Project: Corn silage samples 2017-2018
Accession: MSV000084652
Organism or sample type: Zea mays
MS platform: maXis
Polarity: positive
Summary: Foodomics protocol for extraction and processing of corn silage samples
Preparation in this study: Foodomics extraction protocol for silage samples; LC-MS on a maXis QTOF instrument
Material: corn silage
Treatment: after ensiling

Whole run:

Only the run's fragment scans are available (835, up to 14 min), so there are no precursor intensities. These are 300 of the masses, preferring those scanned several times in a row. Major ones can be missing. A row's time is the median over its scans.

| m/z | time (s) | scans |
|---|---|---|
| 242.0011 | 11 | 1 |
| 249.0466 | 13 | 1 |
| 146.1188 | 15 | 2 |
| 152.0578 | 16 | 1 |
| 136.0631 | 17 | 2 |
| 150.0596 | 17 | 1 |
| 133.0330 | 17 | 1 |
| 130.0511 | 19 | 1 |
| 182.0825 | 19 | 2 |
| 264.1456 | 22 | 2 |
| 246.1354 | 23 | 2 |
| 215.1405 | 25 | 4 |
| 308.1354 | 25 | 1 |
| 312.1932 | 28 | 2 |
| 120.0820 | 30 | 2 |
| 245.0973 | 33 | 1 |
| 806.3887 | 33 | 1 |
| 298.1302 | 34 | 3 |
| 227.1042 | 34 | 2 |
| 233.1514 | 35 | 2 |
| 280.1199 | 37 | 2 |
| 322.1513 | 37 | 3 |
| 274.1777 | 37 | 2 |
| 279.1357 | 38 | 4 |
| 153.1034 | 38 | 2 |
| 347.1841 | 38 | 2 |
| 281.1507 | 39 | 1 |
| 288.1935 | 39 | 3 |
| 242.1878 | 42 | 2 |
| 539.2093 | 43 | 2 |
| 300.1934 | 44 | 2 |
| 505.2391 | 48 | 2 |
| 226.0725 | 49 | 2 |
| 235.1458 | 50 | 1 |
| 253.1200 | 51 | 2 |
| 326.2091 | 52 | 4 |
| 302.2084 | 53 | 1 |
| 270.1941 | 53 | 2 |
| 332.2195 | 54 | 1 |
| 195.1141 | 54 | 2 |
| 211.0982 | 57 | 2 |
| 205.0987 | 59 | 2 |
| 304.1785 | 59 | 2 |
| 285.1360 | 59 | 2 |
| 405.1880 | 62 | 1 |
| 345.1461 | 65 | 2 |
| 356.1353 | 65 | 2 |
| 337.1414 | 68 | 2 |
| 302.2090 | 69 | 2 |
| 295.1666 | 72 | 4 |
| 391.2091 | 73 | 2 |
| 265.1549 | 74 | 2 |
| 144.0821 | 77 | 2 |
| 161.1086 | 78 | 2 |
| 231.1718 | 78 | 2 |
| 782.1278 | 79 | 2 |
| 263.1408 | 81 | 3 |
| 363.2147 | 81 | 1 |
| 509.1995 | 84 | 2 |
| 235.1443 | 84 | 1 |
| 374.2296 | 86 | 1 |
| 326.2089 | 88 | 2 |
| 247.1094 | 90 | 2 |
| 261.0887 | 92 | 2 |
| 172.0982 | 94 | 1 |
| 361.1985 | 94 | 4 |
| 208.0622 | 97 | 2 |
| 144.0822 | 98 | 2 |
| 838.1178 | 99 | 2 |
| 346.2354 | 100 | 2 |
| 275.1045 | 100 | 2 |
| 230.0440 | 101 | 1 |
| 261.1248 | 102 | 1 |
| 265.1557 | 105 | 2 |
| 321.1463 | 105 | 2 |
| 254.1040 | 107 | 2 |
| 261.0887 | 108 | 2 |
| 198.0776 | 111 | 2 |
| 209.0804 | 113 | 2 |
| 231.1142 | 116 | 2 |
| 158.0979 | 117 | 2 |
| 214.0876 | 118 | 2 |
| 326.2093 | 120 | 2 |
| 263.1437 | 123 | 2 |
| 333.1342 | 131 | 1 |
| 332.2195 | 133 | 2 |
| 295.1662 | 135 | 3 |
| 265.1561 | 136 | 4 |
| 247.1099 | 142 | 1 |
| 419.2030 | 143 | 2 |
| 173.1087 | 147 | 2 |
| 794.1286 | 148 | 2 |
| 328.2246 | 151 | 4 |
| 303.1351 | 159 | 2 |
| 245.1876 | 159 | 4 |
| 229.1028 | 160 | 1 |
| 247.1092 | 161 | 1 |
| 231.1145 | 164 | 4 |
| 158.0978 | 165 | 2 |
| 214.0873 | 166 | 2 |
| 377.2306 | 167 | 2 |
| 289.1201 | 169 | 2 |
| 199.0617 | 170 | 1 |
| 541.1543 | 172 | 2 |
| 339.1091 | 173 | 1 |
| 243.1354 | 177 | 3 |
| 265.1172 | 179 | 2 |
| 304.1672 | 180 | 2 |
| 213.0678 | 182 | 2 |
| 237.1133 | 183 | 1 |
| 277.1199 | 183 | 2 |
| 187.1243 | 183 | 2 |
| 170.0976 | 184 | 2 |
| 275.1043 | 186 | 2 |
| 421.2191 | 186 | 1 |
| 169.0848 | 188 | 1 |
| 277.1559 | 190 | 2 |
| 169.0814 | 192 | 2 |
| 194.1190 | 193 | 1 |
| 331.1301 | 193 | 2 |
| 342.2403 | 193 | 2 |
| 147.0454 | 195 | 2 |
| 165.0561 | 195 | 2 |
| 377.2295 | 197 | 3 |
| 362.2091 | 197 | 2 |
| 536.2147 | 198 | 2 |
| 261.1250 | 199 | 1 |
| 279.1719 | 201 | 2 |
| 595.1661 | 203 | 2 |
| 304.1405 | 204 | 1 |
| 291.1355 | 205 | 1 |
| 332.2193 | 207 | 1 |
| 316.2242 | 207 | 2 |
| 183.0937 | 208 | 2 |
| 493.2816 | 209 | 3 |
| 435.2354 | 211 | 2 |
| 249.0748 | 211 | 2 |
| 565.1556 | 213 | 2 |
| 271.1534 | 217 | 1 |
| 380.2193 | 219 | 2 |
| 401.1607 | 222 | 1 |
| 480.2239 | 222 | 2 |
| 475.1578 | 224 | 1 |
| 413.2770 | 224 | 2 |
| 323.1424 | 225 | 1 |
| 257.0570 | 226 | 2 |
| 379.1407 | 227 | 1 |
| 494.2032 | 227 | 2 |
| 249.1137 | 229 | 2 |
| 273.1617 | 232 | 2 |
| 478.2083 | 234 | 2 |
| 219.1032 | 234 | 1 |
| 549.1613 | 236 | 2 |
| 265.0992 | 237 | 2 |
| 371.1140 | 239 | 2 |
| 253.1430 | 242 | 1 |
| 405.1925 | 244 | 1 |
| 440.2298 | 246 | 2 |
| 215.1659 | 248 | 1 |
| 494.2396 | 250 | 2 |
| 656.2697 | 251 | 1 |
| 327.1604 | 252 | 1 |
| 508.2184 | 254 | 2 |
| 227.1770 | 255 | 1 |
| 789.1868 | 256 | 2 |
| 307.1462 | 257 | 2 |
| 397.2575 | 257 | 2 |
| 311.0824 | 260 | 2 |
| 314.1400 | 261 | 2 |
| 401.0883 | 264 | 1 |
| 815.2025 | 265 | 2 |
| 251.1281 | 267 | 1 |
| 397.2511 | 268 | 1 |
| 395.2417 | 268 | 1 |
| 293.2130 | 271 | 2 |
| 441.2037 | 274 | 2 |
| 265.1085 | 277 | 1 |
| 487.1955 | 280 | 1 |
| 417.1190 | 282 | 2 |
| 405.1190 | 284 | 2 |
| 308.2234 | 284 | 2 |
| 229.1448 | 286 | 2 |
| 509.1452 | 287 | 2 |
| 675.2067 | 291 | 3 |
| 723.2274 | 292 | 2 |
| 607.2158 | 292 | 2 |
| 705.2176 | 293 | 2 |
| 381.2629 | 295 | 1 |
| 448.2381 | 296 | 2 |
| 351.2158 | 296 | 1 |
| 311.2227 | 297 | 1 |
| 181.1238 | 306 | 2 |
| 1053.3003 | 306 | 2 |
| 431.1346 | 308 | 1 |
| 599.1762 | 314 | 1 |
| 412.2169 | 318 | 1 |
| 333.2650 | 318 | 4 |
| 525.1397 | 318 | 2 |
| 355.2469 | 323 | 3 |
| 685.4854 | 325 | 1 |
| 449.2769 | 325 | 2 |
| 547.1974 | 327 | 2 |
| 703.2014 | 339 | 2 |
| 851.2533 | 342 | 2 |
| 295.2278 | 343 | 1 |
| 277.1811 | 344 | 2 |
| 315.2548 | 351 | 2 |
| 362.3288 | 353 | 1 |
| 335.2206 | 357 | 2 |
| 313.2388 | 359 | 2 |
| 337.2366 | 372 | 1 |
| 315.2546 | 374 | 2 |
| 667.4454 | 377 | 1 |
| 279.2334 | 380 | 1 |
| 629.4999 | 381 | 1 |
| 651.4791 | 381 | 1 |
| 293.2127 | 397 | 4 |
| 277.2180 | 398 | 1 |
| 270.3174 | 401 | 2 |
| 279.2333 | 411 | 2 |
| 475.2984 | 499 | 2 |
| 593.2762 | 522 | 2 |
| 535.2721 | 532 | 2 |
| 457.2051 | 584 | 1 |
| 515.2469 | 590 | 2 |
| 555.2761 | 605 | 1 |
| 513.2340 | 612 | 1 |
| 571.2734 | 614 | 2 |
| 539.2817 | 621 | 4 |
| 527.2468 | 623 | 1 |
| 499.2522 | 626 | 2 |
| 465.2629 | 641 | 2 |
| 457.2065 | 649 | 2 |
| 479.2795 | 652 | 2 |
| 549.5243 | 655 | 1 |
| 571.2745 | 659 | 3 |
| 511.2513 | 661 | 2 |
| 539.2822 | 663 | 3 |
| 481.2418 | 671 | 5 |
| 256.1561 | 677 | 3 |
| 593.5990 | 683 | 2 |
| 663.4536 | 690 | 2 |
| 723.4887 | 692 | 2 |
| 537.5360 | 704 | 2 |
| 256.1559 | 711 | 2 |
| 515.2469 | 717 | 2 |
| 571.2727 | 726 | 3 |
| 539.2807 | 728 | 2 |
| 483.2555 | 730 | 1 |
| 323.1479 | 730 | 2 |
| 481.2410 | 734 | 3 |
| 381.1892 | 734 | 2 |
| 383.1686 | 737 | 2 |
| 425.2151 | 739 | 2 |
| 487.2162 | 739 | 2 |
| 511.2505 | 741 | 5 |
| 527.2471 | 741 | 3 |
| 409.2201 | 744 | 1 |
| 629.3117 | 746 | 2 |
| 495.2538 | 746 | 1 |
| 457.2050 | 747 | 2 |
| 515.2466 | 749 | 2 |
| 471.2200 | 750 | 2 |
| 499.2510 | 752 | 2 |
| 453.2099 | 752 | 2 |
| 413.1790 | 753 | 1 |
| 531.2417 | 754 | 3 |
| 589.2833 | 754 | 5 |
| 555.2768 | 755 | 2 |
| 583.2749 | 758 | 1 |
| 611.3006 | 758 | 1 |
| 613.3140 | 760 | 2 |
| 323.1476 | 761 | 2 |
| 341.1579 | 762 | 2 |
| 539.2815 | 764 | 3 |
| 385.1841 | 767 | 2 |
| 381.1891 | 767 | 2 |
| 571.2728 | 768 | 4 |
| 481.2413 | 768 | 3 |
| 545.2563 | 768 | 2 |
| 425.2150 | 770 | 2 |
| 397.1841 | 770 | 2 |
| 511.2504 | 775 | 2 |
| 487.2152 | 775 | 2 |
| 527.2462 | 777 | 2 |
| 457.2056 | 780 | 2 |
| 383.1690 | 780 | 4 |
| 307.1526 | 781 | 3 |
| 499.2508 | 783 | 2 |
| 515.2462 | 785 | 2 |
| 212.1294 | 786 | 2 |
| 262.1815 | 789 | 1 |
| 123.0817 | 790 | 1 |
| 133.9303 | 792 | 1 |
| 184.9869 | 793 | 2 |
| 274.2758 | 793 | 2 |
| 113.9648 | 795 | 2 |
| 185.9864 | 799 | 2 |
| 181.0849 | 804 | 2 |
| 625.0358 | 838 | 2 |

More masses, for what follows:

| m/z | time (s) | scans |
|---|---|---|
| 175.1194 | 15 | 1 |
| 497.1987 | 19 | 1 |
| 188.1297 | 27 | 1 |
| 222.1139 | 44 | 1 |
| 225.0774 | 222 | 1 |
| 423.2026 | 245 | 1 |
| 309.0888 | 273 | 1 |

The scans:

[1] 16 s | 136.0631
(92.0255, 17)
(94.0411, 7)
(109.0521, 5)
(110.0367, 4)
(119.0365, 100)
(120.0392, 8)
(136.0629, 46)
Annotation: Neutral formula C5H5N5 ([M+H]+); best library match Adenine, SMILES Nc1ncnc2[nH]cnc12. Compound class: Imidazopyrimidines.
Peaks:
  m/z 136.0629 precursor
  m/z 119.0365 C5H3N4+
  m/z 109.0521 C4H5N4+
  m/z 94.0411 C4H4N3+
  m/z 92.0255 C4H2N3+

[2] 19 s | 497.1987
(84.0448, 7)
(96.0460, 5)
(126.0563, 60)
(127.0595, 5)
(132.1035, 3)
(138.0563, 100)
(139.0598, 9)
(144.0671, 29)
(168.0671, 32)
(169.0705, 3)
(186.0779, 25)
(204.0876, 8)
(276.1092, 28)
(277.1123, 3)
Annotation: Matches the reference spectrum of (NAG)(NAM)-None. Formula C19H32N2O13, ion [M+H]+, structure CC(=O)NC1C(OC2C(CO)OC(O)C(NC(C)=O)C2OC(C)C(=O)O)OC(CO)C(O)C1O. Belongs to Organooxygen compounds.
Peaks:
  m/z 276.1092 C11H18NO7+
  m/z 204.0876 C8H14NO5+ HexNAc oxonium
  m/z 186.0779 C8H12NO4+
  m/z 168.0671 C8H10NO3+
  m/z 144.0671 C6H10NO3+
  m/z 138.0563 C7H8NO2+
  m/z 126.0563 C6H8NO2+
  m/z 84.0448 C4H6NO+

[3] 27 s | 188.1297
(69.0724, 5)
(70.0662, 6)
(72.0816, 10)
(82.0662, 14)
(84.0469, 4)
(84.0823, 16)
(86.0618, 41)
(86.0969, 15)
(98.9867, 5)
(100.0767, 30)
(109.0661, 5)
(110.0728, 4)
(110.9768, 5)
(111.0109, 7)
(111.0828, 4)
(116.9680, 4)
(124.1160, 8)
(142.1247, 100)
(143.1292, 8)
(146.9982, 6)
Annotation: [M+H]+ of C9H17NO3; probably 4-methyl-2-(2-oxopropylamino)pentanoic acid, CC(=O)CNC(CC(C)C)C(=O)O or a near isomer.
Peaks:
  m/z 142.1247 C8H16NO+
  m/z 109.0661 C7H9O+
  m/z 100.0767 C5H10NO+
  m/z 86.0969 C5H12N+
  m/z 86.0618 C4H8NO+
  m/z 84.0823 C5H10N+
  m/z 82.0662 C5H8N+
  m/z 72.0816 C4H10N+
  m/z 70.0662 C4H8N+

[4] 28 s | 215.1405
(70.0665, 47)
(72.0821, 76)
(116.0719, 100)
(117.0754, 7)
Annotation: [M+H]+, C10H18N2O3, CC(C)C(N)C(=O)N1CCCC1C(=O)O, Valylproline [level 2]. (Organic acids and derivatives / Carboxylic acids and derivatives).
Peaks:
  m/z 116.0719 C5H10NO2+
  m/z 72.0821 C4H10N+ valine immonium
  m/z 70.0665 C4H8N+ pyrrolinium (proline/pyrrolidine immonium)

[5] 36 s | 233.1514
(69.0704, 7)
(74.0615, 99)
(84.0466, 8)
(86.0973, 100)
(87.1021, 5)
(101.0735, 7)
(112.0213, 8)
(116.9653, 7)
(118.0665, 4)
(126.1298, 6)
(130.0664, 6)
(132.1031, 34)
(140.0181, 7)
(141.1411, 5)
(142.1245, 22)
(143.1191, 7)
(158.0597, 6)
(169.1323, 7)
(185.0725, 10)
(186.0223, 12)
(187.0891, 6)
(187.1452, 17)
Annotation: Level 3: C10H20N2O4 | [M+H]+ | Threonylleucine or isomer | OC(C)C(N)C(=O)NC(CC(C)C)C(=O)O The isomer Thr-Ile (CCC(C)C(NC(=O)C(N)C(C)O)C(=O)O) fits about as well.
Peaks:
  m/z 187.1452 C9H19N2O2+
  m/z 143.1191 C7H15N2O+
  m/z 142.1245 C8H16NO+
  m/z 132.1031 C6H14NO2+
  m/z 86.0973 C5H12N+
  m/z 74.0615 C3H8NO+
  m/z 69.0704 C5H9+

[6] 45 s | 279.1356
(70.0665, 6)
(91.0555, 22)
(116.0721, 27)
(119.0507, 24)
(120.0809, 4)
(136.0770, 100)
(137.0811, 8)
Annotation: [M+H]+ of C14H18N2O4. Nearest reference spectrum tyrosyl-proline, NC(Cc1ccc(O)cc1)C(=O)N1CCCC1C(=O)O; the fit is partial, so an isomer is as likely.
Peaks:
  m/z 136.0770 C8H10NO+
  m/z 119.0507 C8H7O+
  m/z 116.0721 C5H10NO2+
  m/z 91.0555 C7H7+
  m/z 70.0665 C4H8N+

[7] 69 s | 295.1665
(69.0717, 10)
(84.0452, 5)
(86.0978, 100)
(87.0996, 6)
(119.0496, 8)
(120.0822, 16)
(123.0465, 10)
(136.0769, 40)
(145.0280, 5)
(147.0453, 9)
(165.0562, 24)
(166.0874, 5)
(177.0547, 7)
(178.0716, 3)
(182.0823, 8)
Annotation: Tentatively H-Leu-Tyr-OH, CC(C)CC(N)C(=O)NC(Cc1ccc(O)cc1)C(=O)O or a related isomer (C15H22N2O4, [M+H]+).
Peaks:
  m/z 182.0823 C9H12NO3+
  m/z 166.0874 C9H12NO2+
  m/z 165.0562 C9H9O3+
  m/z 147.0453 C9H7O2+
  m/z 136.0769 C8H10NO+
  m/z 120.0822 C8H10N+
  m/z 119.0496 C8H7O+
  m/z 86.0978 C5H12N+
  m/z 84.0452 C4H6NO+
  m/z 69.0717 C5H9+

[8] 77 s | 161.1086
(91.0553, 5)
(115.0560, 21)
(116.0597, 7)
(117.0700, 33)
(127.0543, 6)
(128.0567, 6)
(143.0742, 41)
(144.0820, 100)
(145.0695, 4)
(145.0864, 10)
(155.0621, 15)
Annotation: [M+H]+ of C10H12N2, probably Tryptamine, NCCc1c[nH]c2ccccc12. Class: Indoles and derivatives.
Possible structures for C10H12N2 [M+H]+ (probability):
  Tryptamine, NCCc1c[nH]c2ccccc12, p=0.83
  something else, p=0.17
Peaks:
  m/z 144.0820 C10H10N+
  m/z 143.0742 C10H9N+•
  m/z 117.0700 C9H9+
  m/z 115.0560 C9H7+
  m/z 91.0553 C7H7+

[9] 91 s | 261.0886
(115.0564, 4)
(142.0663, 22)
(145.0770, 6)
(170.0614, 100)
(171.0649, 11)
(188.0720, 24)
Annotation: [M+H]+ of C13H12N2O4; best candidate, uncertain: O=C(O)C1Cc2c([nH]c3ccccc23)C(C(=O)O)N1.
Possible structures for C13H12N2O4 [M+H]+ (probability):
  O=C(O)C1Cc2c([nH]c3ccccc23)C(C(=O)O)N1, p=0.59
  something else, p=0.41
Peaks:
  m/z 188.0720 C11H10NO2+
  m/z 170.0614 C11H8NO+
  m/z 145.0770 C9H9N2+
  m/z 142.0663 C10H8N+

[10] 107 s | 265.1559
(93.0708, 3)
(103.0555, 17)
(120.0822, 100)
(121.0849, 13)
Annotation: [M+H]+ of C14H20N2O3; probably Phenylalanylvaline, CC(C)C(NC(=O)C(N)Cc1ccccc1)C(=O)O or a near isomer. Class: Carboxylic acids and derivatives.
Peaks:
  m/z 120.0822 C8H10N+
  m/z 103.0555 C8H7+

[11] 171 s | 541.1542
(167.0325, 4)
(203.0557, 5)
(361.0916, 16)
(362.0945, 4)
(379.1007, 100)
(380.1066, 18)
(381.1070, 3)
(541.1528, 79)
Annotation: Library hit: Sibiricose A5; C22H30O14; [M+Na]+; COc1cc(C=CC(=O)OC2C(O)C(CO)OC2(CO)OC2OC(CO)C(O)C(O)C2O)ccc1O. Stereochemistry is not determined. Belongs to Phenylpropanoids and polyketides > Cinnamic acids and derivatives.
Peaks:
  m/z 541.1528 precursor
  m/z 379.1007 C16H20NaO9+
  m/z 361.0916 C16H18NaO8+
  m/z 167.0325 C6H8NaO4+

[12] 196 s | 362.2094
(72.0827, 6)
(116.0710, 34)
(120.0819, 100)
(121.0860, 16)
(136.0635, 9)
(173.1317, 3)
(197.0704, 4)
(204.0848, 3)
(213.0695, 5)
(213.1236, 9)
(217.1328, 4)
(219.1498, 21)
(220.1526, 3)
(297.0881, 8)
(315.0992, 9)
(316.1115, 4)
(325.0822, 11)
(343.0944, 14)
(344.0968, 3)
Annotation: Tentatively Phe-Val-Pro, CC(C)C(NC(=O)C(N)Cc1ccccc1)C(=O)N1CCCC1C(=O)O or a related isomer (C19H27N3O4, [M+H]+).
Peaks:
  m/z 219.1498 C13H19N2O+
  m/z 120.0819 C8H10N+
  m/z 116.0710 C5H10NO2+

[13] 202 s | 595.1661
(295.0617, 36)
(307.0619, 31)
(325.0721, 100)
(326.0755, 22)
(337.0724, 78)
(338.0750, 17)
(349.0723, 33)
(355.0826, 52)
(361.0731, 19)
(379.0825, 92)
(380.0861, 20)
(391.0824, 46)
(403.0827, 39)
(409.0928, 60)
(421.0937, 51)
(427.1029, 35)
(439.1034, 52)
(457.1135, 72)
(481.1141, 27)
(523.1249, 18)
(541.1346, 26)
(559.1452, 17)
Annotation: [M+H]+, C27H30O15, O=c1cc(-c2ccc(O)cc2)oc2c(C3OC(CO)C(O)C(O)C3O)c(O)c(C3OC(CO)C(O)C(O)C3O)c(O)c12, Vicenin 2 [level 2] Could also be 5,7-dihydroxy-3-(4-hydroxyphenyl)-6,8-bis[3,4,5-trihydroxy-6-(hydroxymethyl)oxan-2-yl]chromen-4-one (O=c1c(-c2ccc(O)cc2)coc2c(C3OC(CO)C(O)C(O)C3O)c(O)c(C3OC(CO)C(O)C(O)C3O)c(O)c12).
Peaks:
  m/z 523.1249 C27H23O11+
  m/z 481.1141 C25H21O10+
  m/z 355.0826 C19H15O7+
  m/z 337.0724 C19H13O6+
  m/z 325.0721 C18H13O6+
  m/z 307.0619 C18H11O5+
  m/z 295.0617 C17H11O5+

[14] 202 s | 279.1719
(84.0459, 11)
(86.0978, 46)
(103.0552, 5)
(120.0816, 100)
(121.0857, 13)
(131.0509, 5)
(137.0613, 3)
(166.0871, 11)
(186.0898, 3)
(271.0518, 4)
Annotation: Tentative: H-Leu-Phe-OH (C15H22N2O3, [M+H]+), CC(C)CC(N)C(=O)NC(Cc1ccccc1)C(=O)O, or a close isomer.
Peaks:
  m/z 166.0871 C9H12NO2+
  m/z 120.0816 C8H10N+
  m/z 103.0552 C8H7+
  m/z 86.0978 C5H12N+

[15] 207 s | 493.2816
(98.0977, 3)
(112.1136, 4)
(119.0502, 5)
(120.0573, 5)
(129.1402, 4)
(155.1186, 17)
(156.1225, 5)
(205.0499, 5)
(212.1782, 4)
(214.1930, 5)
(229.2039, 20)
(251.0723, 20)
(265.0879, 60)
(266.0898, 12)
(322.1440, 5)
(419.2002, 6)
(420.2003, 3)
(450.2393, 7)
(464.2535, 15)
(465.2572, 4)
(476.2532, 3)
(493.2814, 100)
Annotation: Tentatively O=C1C2c3cc(ccc3OC2c2ccc(O)cc2)C2CC(O)=NCCCN1CCCCNCCCN2 or a related isomer (C28H36N4O4, [M+H]+).
Possible structures for C28H36N4O4 [M+H]+ (probability):
  O=C1C2c3cc(ccc3OC2c2ccc(O)cc2)C2CC(O)=NCCCN1CCCCNCCCN2, p=0.35
  O=C1CC2NCCCNCCCCN(CCCN1)C(=O)C=Cc1ccc(O)c(c1)Oc1ccc2cc1, p=0.12
  O=C1CC2NCCCNCCCCN(CCCN1)C(=O)C1c3c(cccc32)OC1c1ccc(O)cc1, p=0.11
  O=C1CC2NCCCCNCCCN(CCCN1)C(=O)C1c3cc2ccc3OC1c1ccc(O)cc1, p=0.06
  something else, p=0.36
Peaks:
  m/z 493.2814 precursor
  m/z 419.2002 C25H27N2O4+
  m/z 265.0879 C17H13O3+
  m/z 251.0723 C16H11O3+
  m/z 229.2039 C11H25N4O+
  m/z 214.1930 C11H24N3O+
  m/z 212.1782 C11H22N3O+
  m/z 155.1186 C8H15N2O+
  m/z 129.1402 C7H17N2+
  m/z 120.0573 C6H6N3+
  m/z 119.0502 C8H7O+
  m/z 112.1136 C7H14N+
  m/z 98.0977 C6H12N+

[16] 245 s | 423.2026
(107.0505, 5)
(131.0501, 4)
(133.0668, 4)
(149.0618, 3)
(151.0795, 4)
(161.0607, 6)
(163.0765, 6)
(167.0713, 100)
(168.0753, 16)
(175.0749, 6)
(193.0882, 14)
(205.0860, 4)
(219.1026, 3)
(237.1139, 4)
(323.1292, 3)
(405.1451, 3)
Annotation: [M+H]+ of C22H30O8; best candidate, uncertain: 5,5'-Dimethoxysecoisolariciresinol, COc1cc(CC(CO)C(CO)Cc2cc(OC)c(O)c(OC)c2)cc(OC)c1O. Class: Dibenzylbutane lignans.
Possible structures for C22H30O8 [M+H]+ (probability):
  5,5'-Dimethoxysecoisolariciresinol, COc1cc(CC(CO)C(CO)Cc2cc(OC)c(O)c(OC)c2)cc(OC)c1O, p=0.54
  COc1cc(CC(O)C(O)CC(O)CCc2cc(OC)c(O)c(OC)c2)ccc1O, p=0.04
  something else, p=0.42
Peaks:
  m/z 193.0882 C11H13O3+
  m/z 167.0713 C9H11O3+
  m/z 163.0765 C10H11O2+
  m/z 161.0607 C10H9O2+
  m/z 133.0668 C9H9O+
  m/z 131.0501 C9H7O+
  m/z 107.0505 C7H7O+

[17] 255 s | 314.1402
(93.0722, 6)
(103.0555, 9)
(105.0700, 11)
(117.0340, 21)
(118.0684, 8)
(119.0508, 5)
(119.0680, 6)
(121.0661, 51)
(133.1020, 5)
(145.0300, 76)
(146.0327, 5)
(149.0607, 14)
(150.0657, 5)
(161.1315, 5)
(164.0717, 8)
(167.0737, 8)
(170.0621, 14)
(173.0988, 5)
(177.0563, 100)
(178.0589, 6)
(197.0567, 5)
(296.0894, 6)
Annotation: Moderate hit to feruloyltyramine, COc1cc(C=CC(=O)NCCc2ccc(O)cc2)ccc1O; C18H19NO4 as [M+H]+. The formula is firmer than the structure.
Peaks:
  m/z 177.0563 C10H9O3+
  m/z 149.0607 C9H9O2+
  m/z 145.0300 C9H5O2+
  m/z 121.0661 C8H9O+
  m/z 117.0340 C8H5O+
  m/z 103.0555 C8H7+

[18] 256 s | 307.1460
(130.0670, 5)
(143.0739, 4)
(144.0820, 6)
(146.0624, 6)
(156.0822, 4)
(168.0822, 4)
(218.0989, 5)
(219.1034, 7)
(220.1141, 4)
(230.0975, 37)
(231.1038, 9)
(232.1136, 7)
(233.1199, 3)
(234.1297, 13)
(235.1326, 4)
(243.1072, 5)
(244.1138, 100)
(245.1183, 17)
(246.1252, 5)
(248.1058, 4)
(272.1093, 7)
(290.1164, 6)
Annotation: [M+H]+ of C19H18N2O2; best candidate, uncertain: O=C(O)C1Cc2c([nH]c3ccccc23)C(Cc2ccccc2)N1.
Possible structures for C19H18N2O2 [M+H]+ (probability):
  O=C(O)C1Cc2c([nH]c3ccccc23)C(Cc2ccccc2)N1, p=0.68
  something else, p=0.32
Peaks:
  m/z 272.1093 C19H14NO+
  m/z 244.1138 C18H14N+
  m/z 234.1297 C17H16N+
  m/z 232.1136 C17H14N+
  m/z 230.0975 C17H12N+
  m/z 220.1141 C16H14N+
  m/z 218.0989 C16H12N+
  m/z 168.0822 C12H10N+
  m/z 156.0822 C11H10N+
  m/z 146.0624 C9H8NO+
  m/z 144.0820 C10H10N+
  m/z 130.0670 C9H8N+

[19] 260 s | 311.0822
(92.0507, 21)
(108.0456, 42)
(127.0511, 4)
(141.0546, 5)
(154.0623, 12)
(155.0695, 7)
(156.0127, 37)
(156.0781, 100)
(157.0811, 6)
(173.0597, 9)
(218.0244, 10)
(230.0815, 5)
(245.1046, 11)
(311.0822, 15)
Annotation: [M+H]+ of C12H14N4O4S, probably Sulfadimethoxine, COc1cc(NS(=O)(=O)c2ccc(N)cc2)nc(OC)n1.
Possible structures for C12H14N4O4S [M+H]+ (probability):
  Sulfadimethoxine, COc1cc(NS(=O)(=O)c2ccc(N)cc2)nc(OC)n1, p=0.79
  sulphamoprine, COc1cc(OC)nc(NS(=O)(=O)c2ccc(N)cc2)n1, p=0.09
  Sulfadoxine, COc1ncnc(NS(=O)(=O)c2ccc(N)cc2)c1OC, p=0.05
  something else, p=0.07
Peaks:
  m/z 311.0822 precursor
  m/z 245.1046 C12H13N4O2+
  m/z 218.0244 C6H8N3O4S+
  m/z 156.0781 C6H10N3O2+
  m/z 156.0127 C6H6NO2S+
  m/z 154.0623 C6H8N3O2+
  m/z 127.0511 C5H7N2O2+
  m/z 108.0456 C6H6NO+
  m/z 92.0507 C6H6N+

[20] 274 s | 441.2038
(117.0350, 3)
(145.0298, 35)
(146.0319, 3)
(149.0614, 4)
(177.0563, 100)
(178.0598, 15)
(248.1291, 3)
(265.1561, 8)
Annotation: [M+H]+ of C24H28N2O6. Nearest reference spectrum Diferuloyl putrescine, COc1cc(C=CC(=O)NCCCCNC(=O)C=Cc2ccc(O)c(OC)c2)ccc1O; the fit is partial, so an isomer is as likely. Belongs to Phenols.
Peaks:
  m/z 265.1561 C14H21N2O3+
  m/z 248.1291 C14H18NO3+
  m/z 177.0563 C10H9O3+
  m/z 149.0614 C9H9O2+
  m/z 145.0298 C9H5O2+
  m/z 117.0350 C8H5O+

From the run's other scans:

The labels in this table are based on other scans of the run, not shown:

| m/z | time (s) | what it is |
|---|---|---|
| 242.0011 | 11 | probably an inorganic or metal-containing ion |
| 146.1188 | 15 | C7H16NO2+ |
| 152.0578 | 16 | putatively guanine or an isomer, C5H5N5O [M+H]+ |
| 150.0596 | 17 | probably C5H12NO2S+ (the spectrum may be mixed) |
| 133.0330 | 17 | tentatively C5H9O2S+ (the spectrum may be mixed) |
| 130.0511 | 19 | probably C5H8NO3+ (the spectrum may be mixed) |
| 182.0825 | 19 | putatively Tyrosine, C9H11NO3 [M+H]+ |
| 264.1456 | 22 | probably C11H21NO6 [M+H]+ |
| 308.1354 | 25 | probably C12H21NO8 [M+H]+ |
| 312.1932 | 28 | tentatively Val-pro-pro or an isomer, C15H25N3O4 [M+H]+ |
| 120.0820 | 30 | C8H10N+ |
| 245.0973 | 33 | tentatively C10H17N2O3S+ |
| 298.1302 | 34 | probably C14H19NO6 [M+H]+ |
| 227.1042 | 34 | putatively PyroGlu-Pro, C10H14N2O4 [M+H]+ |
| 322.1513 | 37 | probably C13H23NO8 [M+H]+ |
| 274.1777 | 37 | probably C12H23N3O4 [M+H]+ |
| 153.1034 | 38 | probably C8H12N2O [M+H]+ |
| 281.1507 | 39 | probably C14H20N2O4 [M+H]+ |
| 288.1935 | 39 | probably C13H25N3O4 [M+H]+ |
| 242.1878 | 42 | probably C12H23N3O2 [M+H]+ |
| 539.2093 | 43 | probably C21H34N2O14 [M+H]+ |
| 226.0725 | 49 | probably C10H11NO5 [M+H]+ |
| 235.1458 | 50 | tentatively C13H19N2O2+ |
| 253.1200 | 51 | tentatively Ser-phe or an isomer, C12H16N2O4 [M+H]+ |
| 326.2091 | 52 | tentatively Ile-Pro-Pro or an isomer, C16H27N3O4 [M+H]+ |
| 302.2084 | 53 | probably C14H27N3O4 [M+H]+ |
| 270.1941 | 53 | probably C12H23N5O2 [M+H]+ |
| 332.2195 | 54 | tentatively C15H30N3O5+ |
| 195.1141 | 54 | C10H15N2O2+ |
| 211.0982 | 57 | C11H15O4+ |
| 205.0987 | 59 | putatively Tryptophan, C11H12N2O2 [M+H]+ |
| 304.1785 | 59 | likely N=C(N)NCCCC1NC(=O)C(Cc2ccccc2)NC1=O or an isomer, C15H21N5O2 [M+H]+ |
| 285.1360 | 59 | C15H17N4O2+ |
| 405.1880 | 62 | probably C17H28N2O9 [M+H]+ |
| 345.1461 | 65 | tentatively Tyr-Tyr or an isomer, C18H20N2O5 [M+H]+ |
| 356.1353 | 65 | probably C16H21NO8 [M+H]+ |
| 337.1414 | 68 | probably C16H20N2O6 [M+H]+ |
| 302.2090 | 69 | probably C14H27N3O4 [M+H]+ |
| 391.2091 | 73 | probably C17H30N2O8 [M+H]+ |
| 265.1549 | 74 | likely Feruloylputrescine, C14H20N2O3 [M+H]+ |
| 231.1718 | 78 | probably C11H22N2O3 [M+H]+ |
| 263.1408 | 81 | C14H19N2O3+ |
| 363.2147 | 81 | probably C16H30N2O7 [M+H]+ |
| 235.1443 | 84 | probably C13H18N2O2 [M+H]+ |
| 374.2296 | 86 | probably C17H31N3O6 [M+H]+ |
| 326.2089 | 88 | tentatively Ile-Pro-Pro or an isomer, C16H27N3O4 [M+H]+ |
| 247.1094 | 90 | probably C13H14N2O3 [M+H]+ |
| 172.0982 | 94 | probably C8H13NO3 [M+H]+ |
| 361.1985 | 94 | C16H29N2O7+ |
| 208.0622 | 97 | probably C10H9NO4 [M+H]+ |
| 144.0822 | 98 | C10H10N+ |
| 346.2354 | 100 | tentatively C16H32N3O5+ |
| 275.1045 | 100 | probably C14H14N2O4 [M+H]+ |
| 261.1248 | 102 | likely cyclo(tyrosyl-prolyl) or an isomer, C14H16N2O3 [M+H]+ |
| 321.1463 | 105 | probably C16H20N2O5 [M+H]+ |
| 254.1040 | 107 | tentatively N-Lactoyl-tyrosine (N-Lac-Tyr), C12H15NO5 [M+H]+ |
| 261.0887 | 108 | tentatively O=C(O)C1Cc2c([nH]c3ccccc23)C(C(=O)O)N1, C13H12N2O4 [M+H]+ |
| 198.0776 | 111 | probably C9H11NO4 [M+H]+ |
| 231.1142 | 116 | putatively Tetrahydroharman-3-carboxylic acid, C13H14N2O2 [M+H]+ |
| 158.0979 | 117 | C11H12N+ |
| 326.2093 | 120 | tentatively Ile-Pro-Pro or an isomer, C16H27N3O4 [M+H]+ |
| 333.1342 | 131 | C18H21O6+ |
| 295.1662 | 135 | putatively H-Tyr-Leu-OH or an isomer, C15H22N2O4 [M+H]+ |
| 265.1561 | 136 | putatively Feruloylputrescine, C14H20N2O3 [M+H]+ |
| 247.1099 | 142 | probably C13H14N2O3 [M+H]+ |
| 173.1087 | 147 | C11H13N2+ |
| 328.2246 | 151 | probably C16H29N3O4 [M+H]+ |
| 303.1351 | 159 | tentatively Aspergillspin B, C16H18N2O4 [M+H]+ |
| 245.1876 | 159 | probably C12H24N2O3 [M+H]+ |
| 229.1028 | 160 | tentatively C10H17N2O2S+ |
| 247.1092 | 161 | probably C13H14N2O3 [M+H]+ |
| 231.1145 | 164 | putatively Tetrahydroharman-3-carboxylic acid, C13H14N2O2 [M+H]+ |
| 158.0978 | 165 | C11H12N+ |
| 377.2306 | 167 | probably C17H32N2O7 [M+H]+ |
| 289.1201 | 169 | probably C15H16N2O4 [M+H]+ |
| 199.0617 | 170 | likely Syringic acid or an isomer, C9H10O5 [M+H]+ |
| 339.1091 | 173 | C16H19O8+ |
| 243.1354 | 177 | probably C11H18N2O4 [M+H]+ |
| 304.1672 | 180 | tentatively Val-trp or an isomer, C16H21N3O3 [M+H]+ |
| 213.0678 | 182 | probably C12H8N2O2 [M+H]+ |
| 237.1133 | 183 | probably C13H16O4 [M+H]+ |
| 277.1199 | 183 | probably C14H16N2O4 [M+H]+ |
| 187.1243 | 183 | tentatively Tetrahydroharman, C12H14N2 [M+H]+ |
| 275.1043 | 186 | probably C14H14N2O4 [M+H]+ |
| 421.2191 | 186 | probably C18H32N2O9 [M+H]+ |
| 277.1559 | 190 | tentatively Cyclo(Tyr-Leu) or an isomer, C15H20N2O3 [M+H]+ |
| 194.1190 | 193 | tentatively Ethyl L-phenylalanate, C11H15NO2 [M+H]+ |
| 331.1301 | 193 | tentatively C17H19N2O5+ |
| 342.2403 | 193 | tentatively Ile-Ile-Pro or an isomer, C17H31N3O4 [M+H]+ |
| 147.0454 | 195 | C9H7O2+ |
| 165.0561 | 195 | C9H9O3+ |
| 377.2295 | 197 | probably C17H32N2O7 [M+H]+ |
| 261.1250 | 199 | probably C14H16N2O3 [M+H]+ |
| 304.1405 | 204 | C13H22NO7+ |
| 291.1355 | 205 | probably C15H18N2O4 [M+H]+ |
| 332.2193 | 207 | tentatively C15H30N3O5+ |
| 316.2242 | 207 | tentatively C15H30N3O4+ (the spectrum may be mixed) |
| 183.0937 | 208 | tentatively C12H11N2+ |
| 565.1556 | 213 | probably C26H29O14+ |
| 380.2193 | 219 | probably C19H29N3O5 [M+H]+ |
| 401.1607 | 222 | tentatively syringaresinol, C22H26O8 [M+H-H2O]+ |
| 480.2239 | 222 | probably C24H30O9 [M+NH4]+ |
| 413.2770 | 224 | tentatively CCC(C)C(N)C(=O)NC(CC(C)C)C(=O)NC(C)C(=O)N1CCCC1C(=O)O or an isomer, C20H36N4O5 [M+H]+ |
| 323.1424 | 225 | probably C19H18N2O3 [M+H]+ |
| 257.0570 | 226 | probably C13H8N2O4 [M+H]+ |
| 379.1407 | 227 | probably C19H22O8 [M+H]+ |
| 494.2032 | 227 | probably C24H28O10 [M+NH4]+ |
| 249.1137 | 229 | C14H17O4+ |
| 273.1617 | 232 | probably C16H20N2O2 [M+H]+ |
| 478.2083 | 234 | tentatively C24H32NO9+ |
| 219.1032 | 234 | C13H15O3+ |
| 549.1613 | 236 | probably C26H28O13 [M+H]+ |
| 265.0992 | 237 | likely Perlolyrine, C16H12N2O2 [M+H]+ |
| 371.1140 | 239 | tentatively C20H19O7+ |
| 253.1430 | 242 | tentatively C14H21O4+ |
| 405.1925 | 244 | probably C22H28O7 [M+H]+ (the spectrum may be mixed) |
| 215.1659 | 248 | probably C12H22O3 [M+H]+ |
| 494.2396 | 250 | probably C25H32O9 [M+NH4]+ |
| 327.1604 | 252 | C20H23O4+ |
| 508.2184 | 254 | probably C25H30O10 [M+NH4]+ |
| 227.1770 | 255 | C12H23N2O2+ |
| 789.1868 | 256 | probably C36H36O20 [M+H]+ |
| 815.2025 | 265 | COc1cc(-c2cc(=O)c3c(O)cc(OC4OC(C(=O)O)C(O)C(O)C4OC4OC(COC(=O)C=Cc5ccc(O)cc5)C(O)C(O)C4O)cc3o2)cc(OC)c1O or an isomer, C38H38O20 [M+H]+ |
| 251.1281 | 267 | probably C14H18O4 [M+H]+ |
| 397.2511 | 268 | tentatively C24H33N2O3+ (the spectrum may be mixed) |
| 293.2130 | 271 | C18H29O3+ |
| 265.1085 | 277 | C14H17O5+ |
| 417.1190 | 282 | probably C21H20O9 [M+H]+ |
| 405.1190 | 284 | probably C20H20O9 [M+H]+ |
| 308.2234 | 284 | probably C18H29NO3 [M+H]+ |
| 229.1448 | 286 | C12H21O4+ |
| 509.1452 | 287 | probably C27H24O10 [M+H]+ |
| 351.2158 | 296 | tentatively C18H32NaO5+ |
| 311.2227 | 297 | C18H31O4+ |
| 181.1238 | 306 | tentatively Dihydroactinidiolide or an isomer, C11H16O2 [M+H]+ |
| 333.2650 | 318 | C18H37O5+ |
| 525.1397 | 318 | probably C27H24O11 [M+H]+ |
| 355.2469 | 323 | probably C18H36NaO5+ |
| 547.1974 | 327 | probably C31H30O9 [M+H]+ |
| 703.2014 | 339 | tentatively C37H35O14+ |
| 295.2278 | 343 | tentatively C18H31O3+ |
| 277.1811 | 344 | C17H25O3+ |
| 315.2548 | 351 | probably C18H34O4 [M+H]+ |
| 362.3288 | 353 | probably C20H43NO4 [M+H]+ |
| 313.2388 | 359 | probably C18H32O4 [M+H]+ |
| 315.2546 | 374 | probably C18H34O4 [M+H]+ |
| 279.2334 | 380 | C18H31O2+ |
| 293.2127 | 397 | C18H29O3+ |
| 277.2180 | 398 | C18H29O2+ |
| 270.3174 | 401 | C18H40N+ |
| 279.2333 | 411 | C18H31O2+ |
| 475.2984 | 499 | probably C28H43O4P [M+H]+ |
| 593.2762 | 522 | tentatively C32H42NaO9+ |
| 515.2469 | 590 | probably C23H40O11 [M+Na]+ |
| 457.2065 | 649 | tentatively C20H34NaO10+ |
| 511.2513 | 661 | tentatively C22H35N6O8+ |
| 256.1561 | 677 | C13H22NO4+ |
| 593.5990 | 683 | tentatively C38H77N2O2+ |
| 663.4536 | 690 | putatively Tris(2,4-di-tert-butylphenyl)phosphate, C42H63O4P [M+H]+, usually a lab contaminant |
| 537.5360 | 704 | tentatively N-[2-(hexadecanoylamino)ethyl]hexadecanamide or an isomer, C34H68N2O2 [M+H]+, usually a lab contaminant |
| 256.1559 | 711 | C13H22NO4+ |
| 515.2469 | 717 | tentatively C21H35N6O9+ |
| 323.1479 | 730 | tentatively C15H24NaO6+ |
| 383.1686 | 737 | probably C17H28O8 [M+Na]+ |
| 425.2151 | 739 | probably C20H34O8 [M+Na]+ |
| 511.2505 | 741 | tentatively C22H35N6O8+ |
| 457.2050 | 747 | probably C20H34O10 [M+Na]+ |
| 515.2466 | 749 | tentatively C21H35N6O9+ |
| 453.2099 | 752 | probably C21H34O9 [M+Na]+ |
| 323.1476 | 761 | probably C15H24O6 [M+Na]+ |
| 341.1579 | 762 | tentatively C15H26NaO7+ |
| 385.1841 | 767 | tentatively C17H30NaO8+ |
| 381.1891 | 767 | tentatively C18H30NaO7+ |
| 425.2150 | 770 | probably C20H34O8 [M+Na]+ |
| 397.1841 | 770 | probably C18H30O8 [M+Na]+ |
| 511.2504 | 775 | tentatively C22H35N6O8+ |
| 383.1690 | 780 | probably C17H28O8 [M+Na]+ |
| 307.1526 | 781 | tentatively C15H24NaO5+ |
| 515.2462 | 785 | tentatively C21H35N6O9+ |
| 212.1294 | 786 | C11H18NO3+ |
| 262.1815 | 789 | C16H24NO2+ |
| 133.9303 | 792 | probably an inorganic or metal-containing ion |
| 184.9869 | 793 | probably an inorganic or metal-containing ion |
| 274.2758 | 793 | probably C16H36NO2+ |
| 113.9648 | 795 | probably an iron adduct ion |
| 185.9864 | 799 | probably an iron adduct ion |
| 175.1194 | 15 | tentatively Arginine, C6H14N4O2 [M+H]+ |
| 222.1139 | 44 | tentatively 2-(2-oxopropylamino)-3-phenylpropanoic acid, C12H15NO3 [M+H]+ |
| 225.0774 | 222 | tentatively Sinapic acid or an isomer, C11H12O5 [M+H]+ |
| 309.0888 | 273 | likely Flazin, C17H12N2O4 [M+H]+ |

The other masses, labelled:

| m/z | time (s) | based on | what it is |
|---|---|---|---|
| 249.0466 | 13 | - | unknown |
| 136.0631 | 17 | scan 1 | putatively Adenine, C5H5N5 [M+H]+ |
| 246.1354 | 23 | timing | probably [M+H-H2O]+ of the molecule that gives 264.1456 (C11H21NO6) |
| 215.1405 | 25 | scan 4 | putatively Valylproline, C10H18N2O3 [M+H]+ |
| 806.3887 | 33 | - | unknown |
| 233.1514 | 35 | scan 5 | tentatively Threonylleucine or an isomer, C10H20N2O4 [M+H]+ |
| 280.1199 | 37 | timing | probably [M+H-H2O]+ of the molecule that gives 298.1302 (C14H19NO6) |
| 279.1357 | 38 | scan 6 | tentatively tyrosyl-proline or an isomer, C14H18N2O4 [M+H]+ |
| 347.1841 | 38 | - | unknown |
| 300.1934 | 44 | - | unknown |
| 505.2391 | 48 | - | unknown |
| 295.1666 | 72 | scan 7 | tentatively H-Leu-Tyr-OH or an isomer, C15H22N2O4 [M+H]+ |
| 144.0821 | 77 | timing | probably [M+H-NH3]+ of the molecule that gives 161.1086 (likely Tryptamine) |
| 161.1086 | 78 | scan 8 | likely Tryptamine, C10H12N2 [M+H]+ |
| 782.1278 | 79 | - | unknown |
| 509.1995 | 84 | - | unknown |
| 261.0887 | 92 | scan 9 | tentatively O=C(O)C1Cc2c([nH]c3ccccc23)C(C(=O)O)N1, C13H12N2O4 [M+H]+ |
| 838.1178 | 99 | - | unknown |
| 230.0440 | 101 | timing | probably [M+Na]+ of the molecule that gives 208.0622 (C10H9NO4) |
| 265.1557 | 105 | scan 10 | likely Phenylalanylvaline or an isomer, C14H20N2O3 [M+H]+ |
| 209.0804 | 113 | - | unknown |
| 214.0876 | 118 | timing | probably [M+H-NH3]+ of the molecule that gives 231.1142 (putatively Tetrahydroharman-3-carboxylic acid) |
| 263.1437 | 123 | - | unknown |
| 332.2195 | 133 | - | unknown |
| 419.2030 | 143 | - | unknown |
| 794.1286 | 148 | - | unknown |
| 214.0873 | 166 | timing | probably [M+H-NH3]+ of the molecule that gives 231.1145 (putatively Tetrahydroharman-3-carboxylic acid) |
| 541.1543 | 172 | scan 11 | putatively Sibiricose A5 or an isomer, C22H30O14 [M+Na]+ |
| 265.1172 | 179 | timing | probably [M+Na]+ of the molecule that gives 243.1354 (C11H18N2O4) |
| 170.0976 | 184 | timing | probably [M+H-NH3]+ of the molecule that gives 187.1243 (tentatively Tetrahydroharman) |
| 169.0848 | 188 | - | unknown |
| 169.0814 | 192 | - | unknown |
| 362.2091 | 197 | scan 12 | tentatively Phe-Val-Pro or an isomer, C19H27N3O4 [M+H]+ |
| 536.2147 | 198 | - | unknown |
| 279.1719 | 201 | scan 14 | tentatively H-Leu-Phe-OH or an isomer, C15H22N2O3 [M+H]+ |
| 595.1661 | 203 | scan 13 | putatively Vicenin 2 or an isomer, C27H30O15 [M+H]+ |
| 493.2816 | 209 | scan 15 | tentatively O=C1C2c3cc(ccc3OC2c2ccc(O)cc2)C2CC(O)=NCCCN1CCCCNCCCN2 or an isomer, C28H36N4O4 [M+H]+ |
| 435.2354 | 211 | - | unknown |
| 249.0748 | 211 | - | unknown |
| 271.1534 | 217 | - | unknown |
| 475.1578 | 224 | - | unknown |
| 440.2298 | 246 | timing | probably [M+NH4]+ of the molecule that gives 423.2026 (tentatively 5,5'-Dimethoxysecoisolariciresinol) |
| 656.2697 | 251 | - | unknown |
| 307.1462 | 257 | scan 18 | tentatively O=C(O)C1Cc2c([nH]c3ccccc23)C(Cc2ccccc2)N1, C19H18N2O2 [M+H]+ |
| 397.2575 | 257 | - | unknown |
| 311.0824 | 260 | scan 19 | likely Sulfadimethoxine, C12H14N4O4S [M+H]+, often an added standard |
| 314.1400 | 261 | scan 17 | tentatively feruloyltyramine or an isomer, C18H19NO4 [M+H]+ |
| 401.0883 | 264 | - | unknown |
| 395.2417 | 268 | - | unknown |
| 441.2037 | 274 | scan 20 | tentatively Diferuloyl putrescine or an isomer, C24H28N2O6 [M+H]+ |
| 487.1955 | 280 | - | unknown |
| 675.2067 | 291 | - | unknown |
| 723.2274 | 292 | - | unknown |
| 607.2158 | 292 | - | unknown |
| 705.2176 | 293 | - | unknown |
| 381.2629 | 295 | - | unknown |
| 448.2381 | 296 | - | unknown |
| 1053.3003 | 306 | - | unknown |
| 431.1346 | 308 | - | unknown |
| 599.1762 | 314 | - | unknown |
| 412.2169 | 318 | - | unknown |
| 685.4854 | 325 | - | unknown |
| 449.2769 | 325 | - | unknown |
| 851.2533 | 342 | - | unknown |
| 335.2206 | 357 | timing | probably [M+Na]+ of the molecule that gives 313.2388 (C18H32O4) |
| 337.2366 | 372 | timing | probably [M+Na]+ of the molecule that gives 315.2546 (C18H34O4) |
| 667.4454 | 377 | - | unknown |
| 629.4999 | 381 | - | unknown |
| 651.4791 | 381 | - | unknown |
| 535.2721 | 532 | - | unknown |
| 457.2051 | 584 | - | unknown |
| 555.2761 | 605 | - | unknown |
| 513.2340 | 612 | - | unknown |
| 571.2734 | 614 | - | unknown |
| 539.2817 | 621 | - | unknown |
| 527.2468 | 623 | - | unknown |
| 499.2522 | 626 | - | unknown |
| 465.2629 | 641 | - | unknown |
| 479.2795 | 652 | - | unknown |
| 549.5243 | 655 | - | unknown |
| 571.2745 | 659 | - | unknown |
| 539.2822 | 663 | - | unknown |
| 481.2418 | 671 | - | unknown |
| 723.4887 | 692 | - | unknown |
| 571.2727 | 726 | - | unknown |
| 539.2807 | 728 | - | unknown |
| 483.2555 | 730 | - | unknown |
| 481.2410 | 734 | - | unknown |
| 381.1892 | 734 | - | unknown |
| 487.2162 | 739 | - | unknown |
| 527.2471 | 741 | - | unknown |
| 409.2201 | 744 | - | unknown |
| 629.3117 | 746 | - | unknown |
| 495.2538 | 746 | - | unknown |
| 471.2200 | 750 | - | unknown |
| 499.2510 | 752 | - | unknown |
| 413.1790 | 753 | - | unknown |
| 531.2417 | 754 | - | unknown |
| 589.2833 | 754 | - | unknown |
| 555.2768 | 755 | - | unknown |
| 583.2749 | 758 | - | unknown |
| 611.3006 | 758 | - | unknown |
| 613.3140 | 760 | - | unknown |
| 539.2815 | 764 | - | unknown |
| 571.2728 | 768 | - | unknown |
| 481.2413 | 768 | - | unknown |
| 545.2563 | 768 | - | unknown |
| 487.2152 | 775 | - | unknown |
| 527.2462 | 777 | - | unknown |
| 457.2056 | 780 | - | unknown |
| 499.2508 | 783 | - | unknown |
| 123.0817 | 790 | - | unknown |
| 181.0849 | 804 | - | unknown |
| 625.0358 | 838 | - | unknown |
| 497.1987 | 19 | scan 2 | putatively (NAG)(NAM)-None, C19H32N2O13 [M+H]+ |
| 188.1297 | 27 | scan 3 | likely 4-methyl-2-(2-oxopropylamino)pentanoic acid or an isomer, C9H17NO3 [M+H]+ |
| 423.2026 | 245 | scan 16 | tentatively 5,5'-Dimethoxysecoisolariciresinol, C22H30O8 [M+H]+ |

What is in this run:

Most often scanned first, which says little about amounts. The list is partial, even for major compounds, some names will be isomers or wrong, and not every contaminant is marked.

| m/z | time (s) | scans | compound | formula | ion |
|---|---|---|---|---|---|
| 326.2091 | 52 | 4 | tentatively Ile-Pro-Pro or an isomer | C16H27N3O4 | [M+H]+ |
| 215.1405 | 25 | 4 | putatively Valylproline | C10H18N2O3 | [M+H]+ |
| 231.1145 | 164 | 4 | putatively Tetrahydroharman-3-carboxylic acid | C13H14N2O2 | [M+H]+ |
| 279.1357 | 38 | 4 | tentatively tyrosyl-proline or an isomer | C14H18N2O4 | [M+H]+ |
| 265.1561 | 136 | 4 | putatively Feruloylputrescine | C14H20N2O3 | [M+H]+ |
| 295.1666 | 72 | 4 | tentatively H-Leu-Tyr-OH or an isomer | C15H22N2O4 | [M+H]+ |
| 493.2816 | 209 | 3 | tentatively O=C1C2c3cc(ccc3OC2c2ccc(O)cc2)C2CC(O)=NCCCN1CCCCNCCCN2 or an isomer | C28H36N4O4 | [M+H]+ |
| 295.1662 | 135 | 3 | putatively H-Tyr-Leu-OH or an isomer | C15H22N2O4 | [M+H]+ |
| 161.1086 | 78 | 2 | likely Tryptamine | C10H12N2 | [M+H]+ |
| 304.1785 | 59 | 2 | likely N=C(N)NCCCC1NC(=O)C(Cc2ccccc2)NC1=O or an isomer | C15H21N5O2 | [M+H]+ |
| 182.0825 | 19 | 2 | putatively Tyrosine | C9H11NO3 | [M+H]+ |
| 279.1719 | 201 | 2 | tentatively H-Leu-Phe-OH or an isomer | C15H22N2O3 | [M+H]+ |
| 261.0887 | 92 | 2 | tentatively O=C(O)C1Cc2c([nH]c3ccccc23)C(C(=O)O)N1 | C13H12N2O4 | [M+H]+ |
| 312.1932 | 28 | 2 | tentatively Val-pro-pro or an isomer | C15H25N3O4 | [M+H]+ |
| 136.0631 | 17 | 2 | putatively Adenine | C5H5N5 | [M+H]+ |
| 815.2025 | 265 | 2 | COc1cc(-c2cc(=O)c3c(O)cc(OC4OC(C(=O)O)C(O)C(O)C4OC4OC(COC(=O)C=Cc5ccc(O)cc5)C(O)C(O)C4O)cc3o2)cc(OC)c1O or an isomer | C38H38O20 | [M+H]+ |
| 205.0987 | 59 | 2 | putatively Tryptophan | C11H12N2O2 | [M+H]+ |
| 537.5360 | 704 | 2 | tentatively N-[2-(hexadecanoylamino)ethyl]hexadecanamide or an isomer, usually a lab contaminant | C34H68N2O2 | [M+H]+ |
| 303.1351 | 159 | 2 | tentatively Aspergillspin B | C16H18N2O4 | [M+H]+ |
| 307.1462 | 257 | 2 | tentatively O=C(O)C1Cc2c([nH]c3ccccc23)C(Cc2ccccc2)N1 | C19H18N2O2 | [M+H]+ |
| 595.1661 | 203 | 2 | putatively Vicenin 2 or an isomer | C27H30O15 | [M+H]+ |
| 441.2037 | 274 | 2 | tentatively Diferuloyl putrescine or an isomer | C24H28N2O6 | [M+H]+ |
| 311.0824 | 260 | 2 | likely Sulfadimethoxine, often an added standard | C12H14N4O4S | [M+H]+ |
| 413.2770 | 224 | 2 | tentatively CCC(C)C(N)C(=O)NC(CC(C)C)C(=O)NC(C)C(=O)N1CCCC1C(=O)O or an isomer | C20H36N4O5 | [M+H]+ |
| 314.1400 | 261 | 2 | tentatively feruloyltyramine or an isomer | C18H19NO4 | [M+H]+ |
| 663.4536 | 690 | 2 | putatively Tris(2,4-di-tert-butylphenyl)phosphate, usually a lab contaminant | C42H63O4P | [M+H]+ |
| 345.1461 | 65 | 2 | tentatively Tyr-Tyr or an isomer | C18H20N2O5 | [M+H]+ |
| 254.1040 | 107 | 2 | tentatively N-Lactoyl-tyrosine (N-Lac-Tyr) | C12H15NO5 | [M+H]+ |
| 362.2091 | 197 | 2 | tentatively Phe-Val-Pro or an isomer | C19H27N3O4 | [M+H]+ |
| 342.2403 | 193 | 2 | tentatively Ile-Ile-Pro or an isomer | C17H31N3O4 | [M+H]+ |
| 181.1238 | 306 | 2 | tentatively Dihydroactinidiolide or an isomer | C11H16O2 | [M+H]+ |
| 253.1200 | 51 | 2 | tentatively Ser-phe or an isomer | C12H16N2O4 | [M+H]+ |
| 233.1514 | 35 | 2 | tentatively Threonylleucine or an isomer | C10H20N2O4 | [M+H]+ |
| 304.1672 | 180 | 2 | tentatively Val-trp or an isomer | C16H21N3O3 | [M+H]+ |
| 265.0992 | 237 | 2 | likely Perlolyrine | C16H12N2O2 | [M+H]+ |
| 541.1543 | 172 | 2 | putatively Sibiricose A5 or an isomer | C22H30O14 | [M+Na]+ |
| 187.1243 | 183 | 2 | tentatively Tetrahydroharman | C12H14N2 | [M+H]+ |
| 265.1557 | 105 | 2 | likely Phenylalanylvaline or an isomer | C14H20N2O3 | [M+H]+ |
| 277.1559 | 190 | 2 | tentatively Cyclo(Tyr-Leu) or an isomer | C15H20N2O3 | [M+H]+ |
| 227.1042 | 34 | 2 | putatively PyroGlu-Pro | C10H14N2O4 | [M+H]+ |
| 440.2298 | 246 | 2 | tentatively 5,5'-Dimethoxysecoisolariciresinol | C22H30O8 | probably [M+NH4]+ |
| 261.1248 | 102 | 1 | likely cyclo(tyrosyl-prolyl) or an isomer | C14H16N2O3 | [M+H]+ |
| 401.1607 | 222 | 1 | tentatively syringaresinol | C22H26O8 | [M+H-H2O]+ |
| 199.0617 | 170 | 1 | likely Syringic acid or an isomer | C9H10O5 | [M+H]+ |
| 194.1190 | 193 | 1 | tentatively Ethyl L-phenylalanate | C11H15NO2 | [M+H]+ |
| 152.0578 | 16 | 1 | putatively guanine or an isomer | C5H5N5O | [M+H]+ |
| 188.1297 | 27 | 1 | likely 4-methyl-2-(2-oxopropylamino)pentanoic acid or an isomer | C9H17NO3 | [M+H]+ |
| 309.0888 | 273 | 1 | likely Flazin | C17H12N2O4 | [M+H]+ |
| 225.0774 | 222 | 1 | tentatively Sinapic acid or an isomer | C11H12O5 | [M+H]+ |
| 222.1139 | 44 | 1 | tentatively 2-(2-oxopropylamino)-3-phenylpropanoic acid | C12H15NO3 | [M+H]+ |
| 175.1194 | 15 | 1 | tentatively Arginine | C6H14N4O2 | [M+H]+ |
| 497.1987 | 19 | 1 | putatively (NAG)(NAM)-None | C19H32N2O13 | [M+H]+ |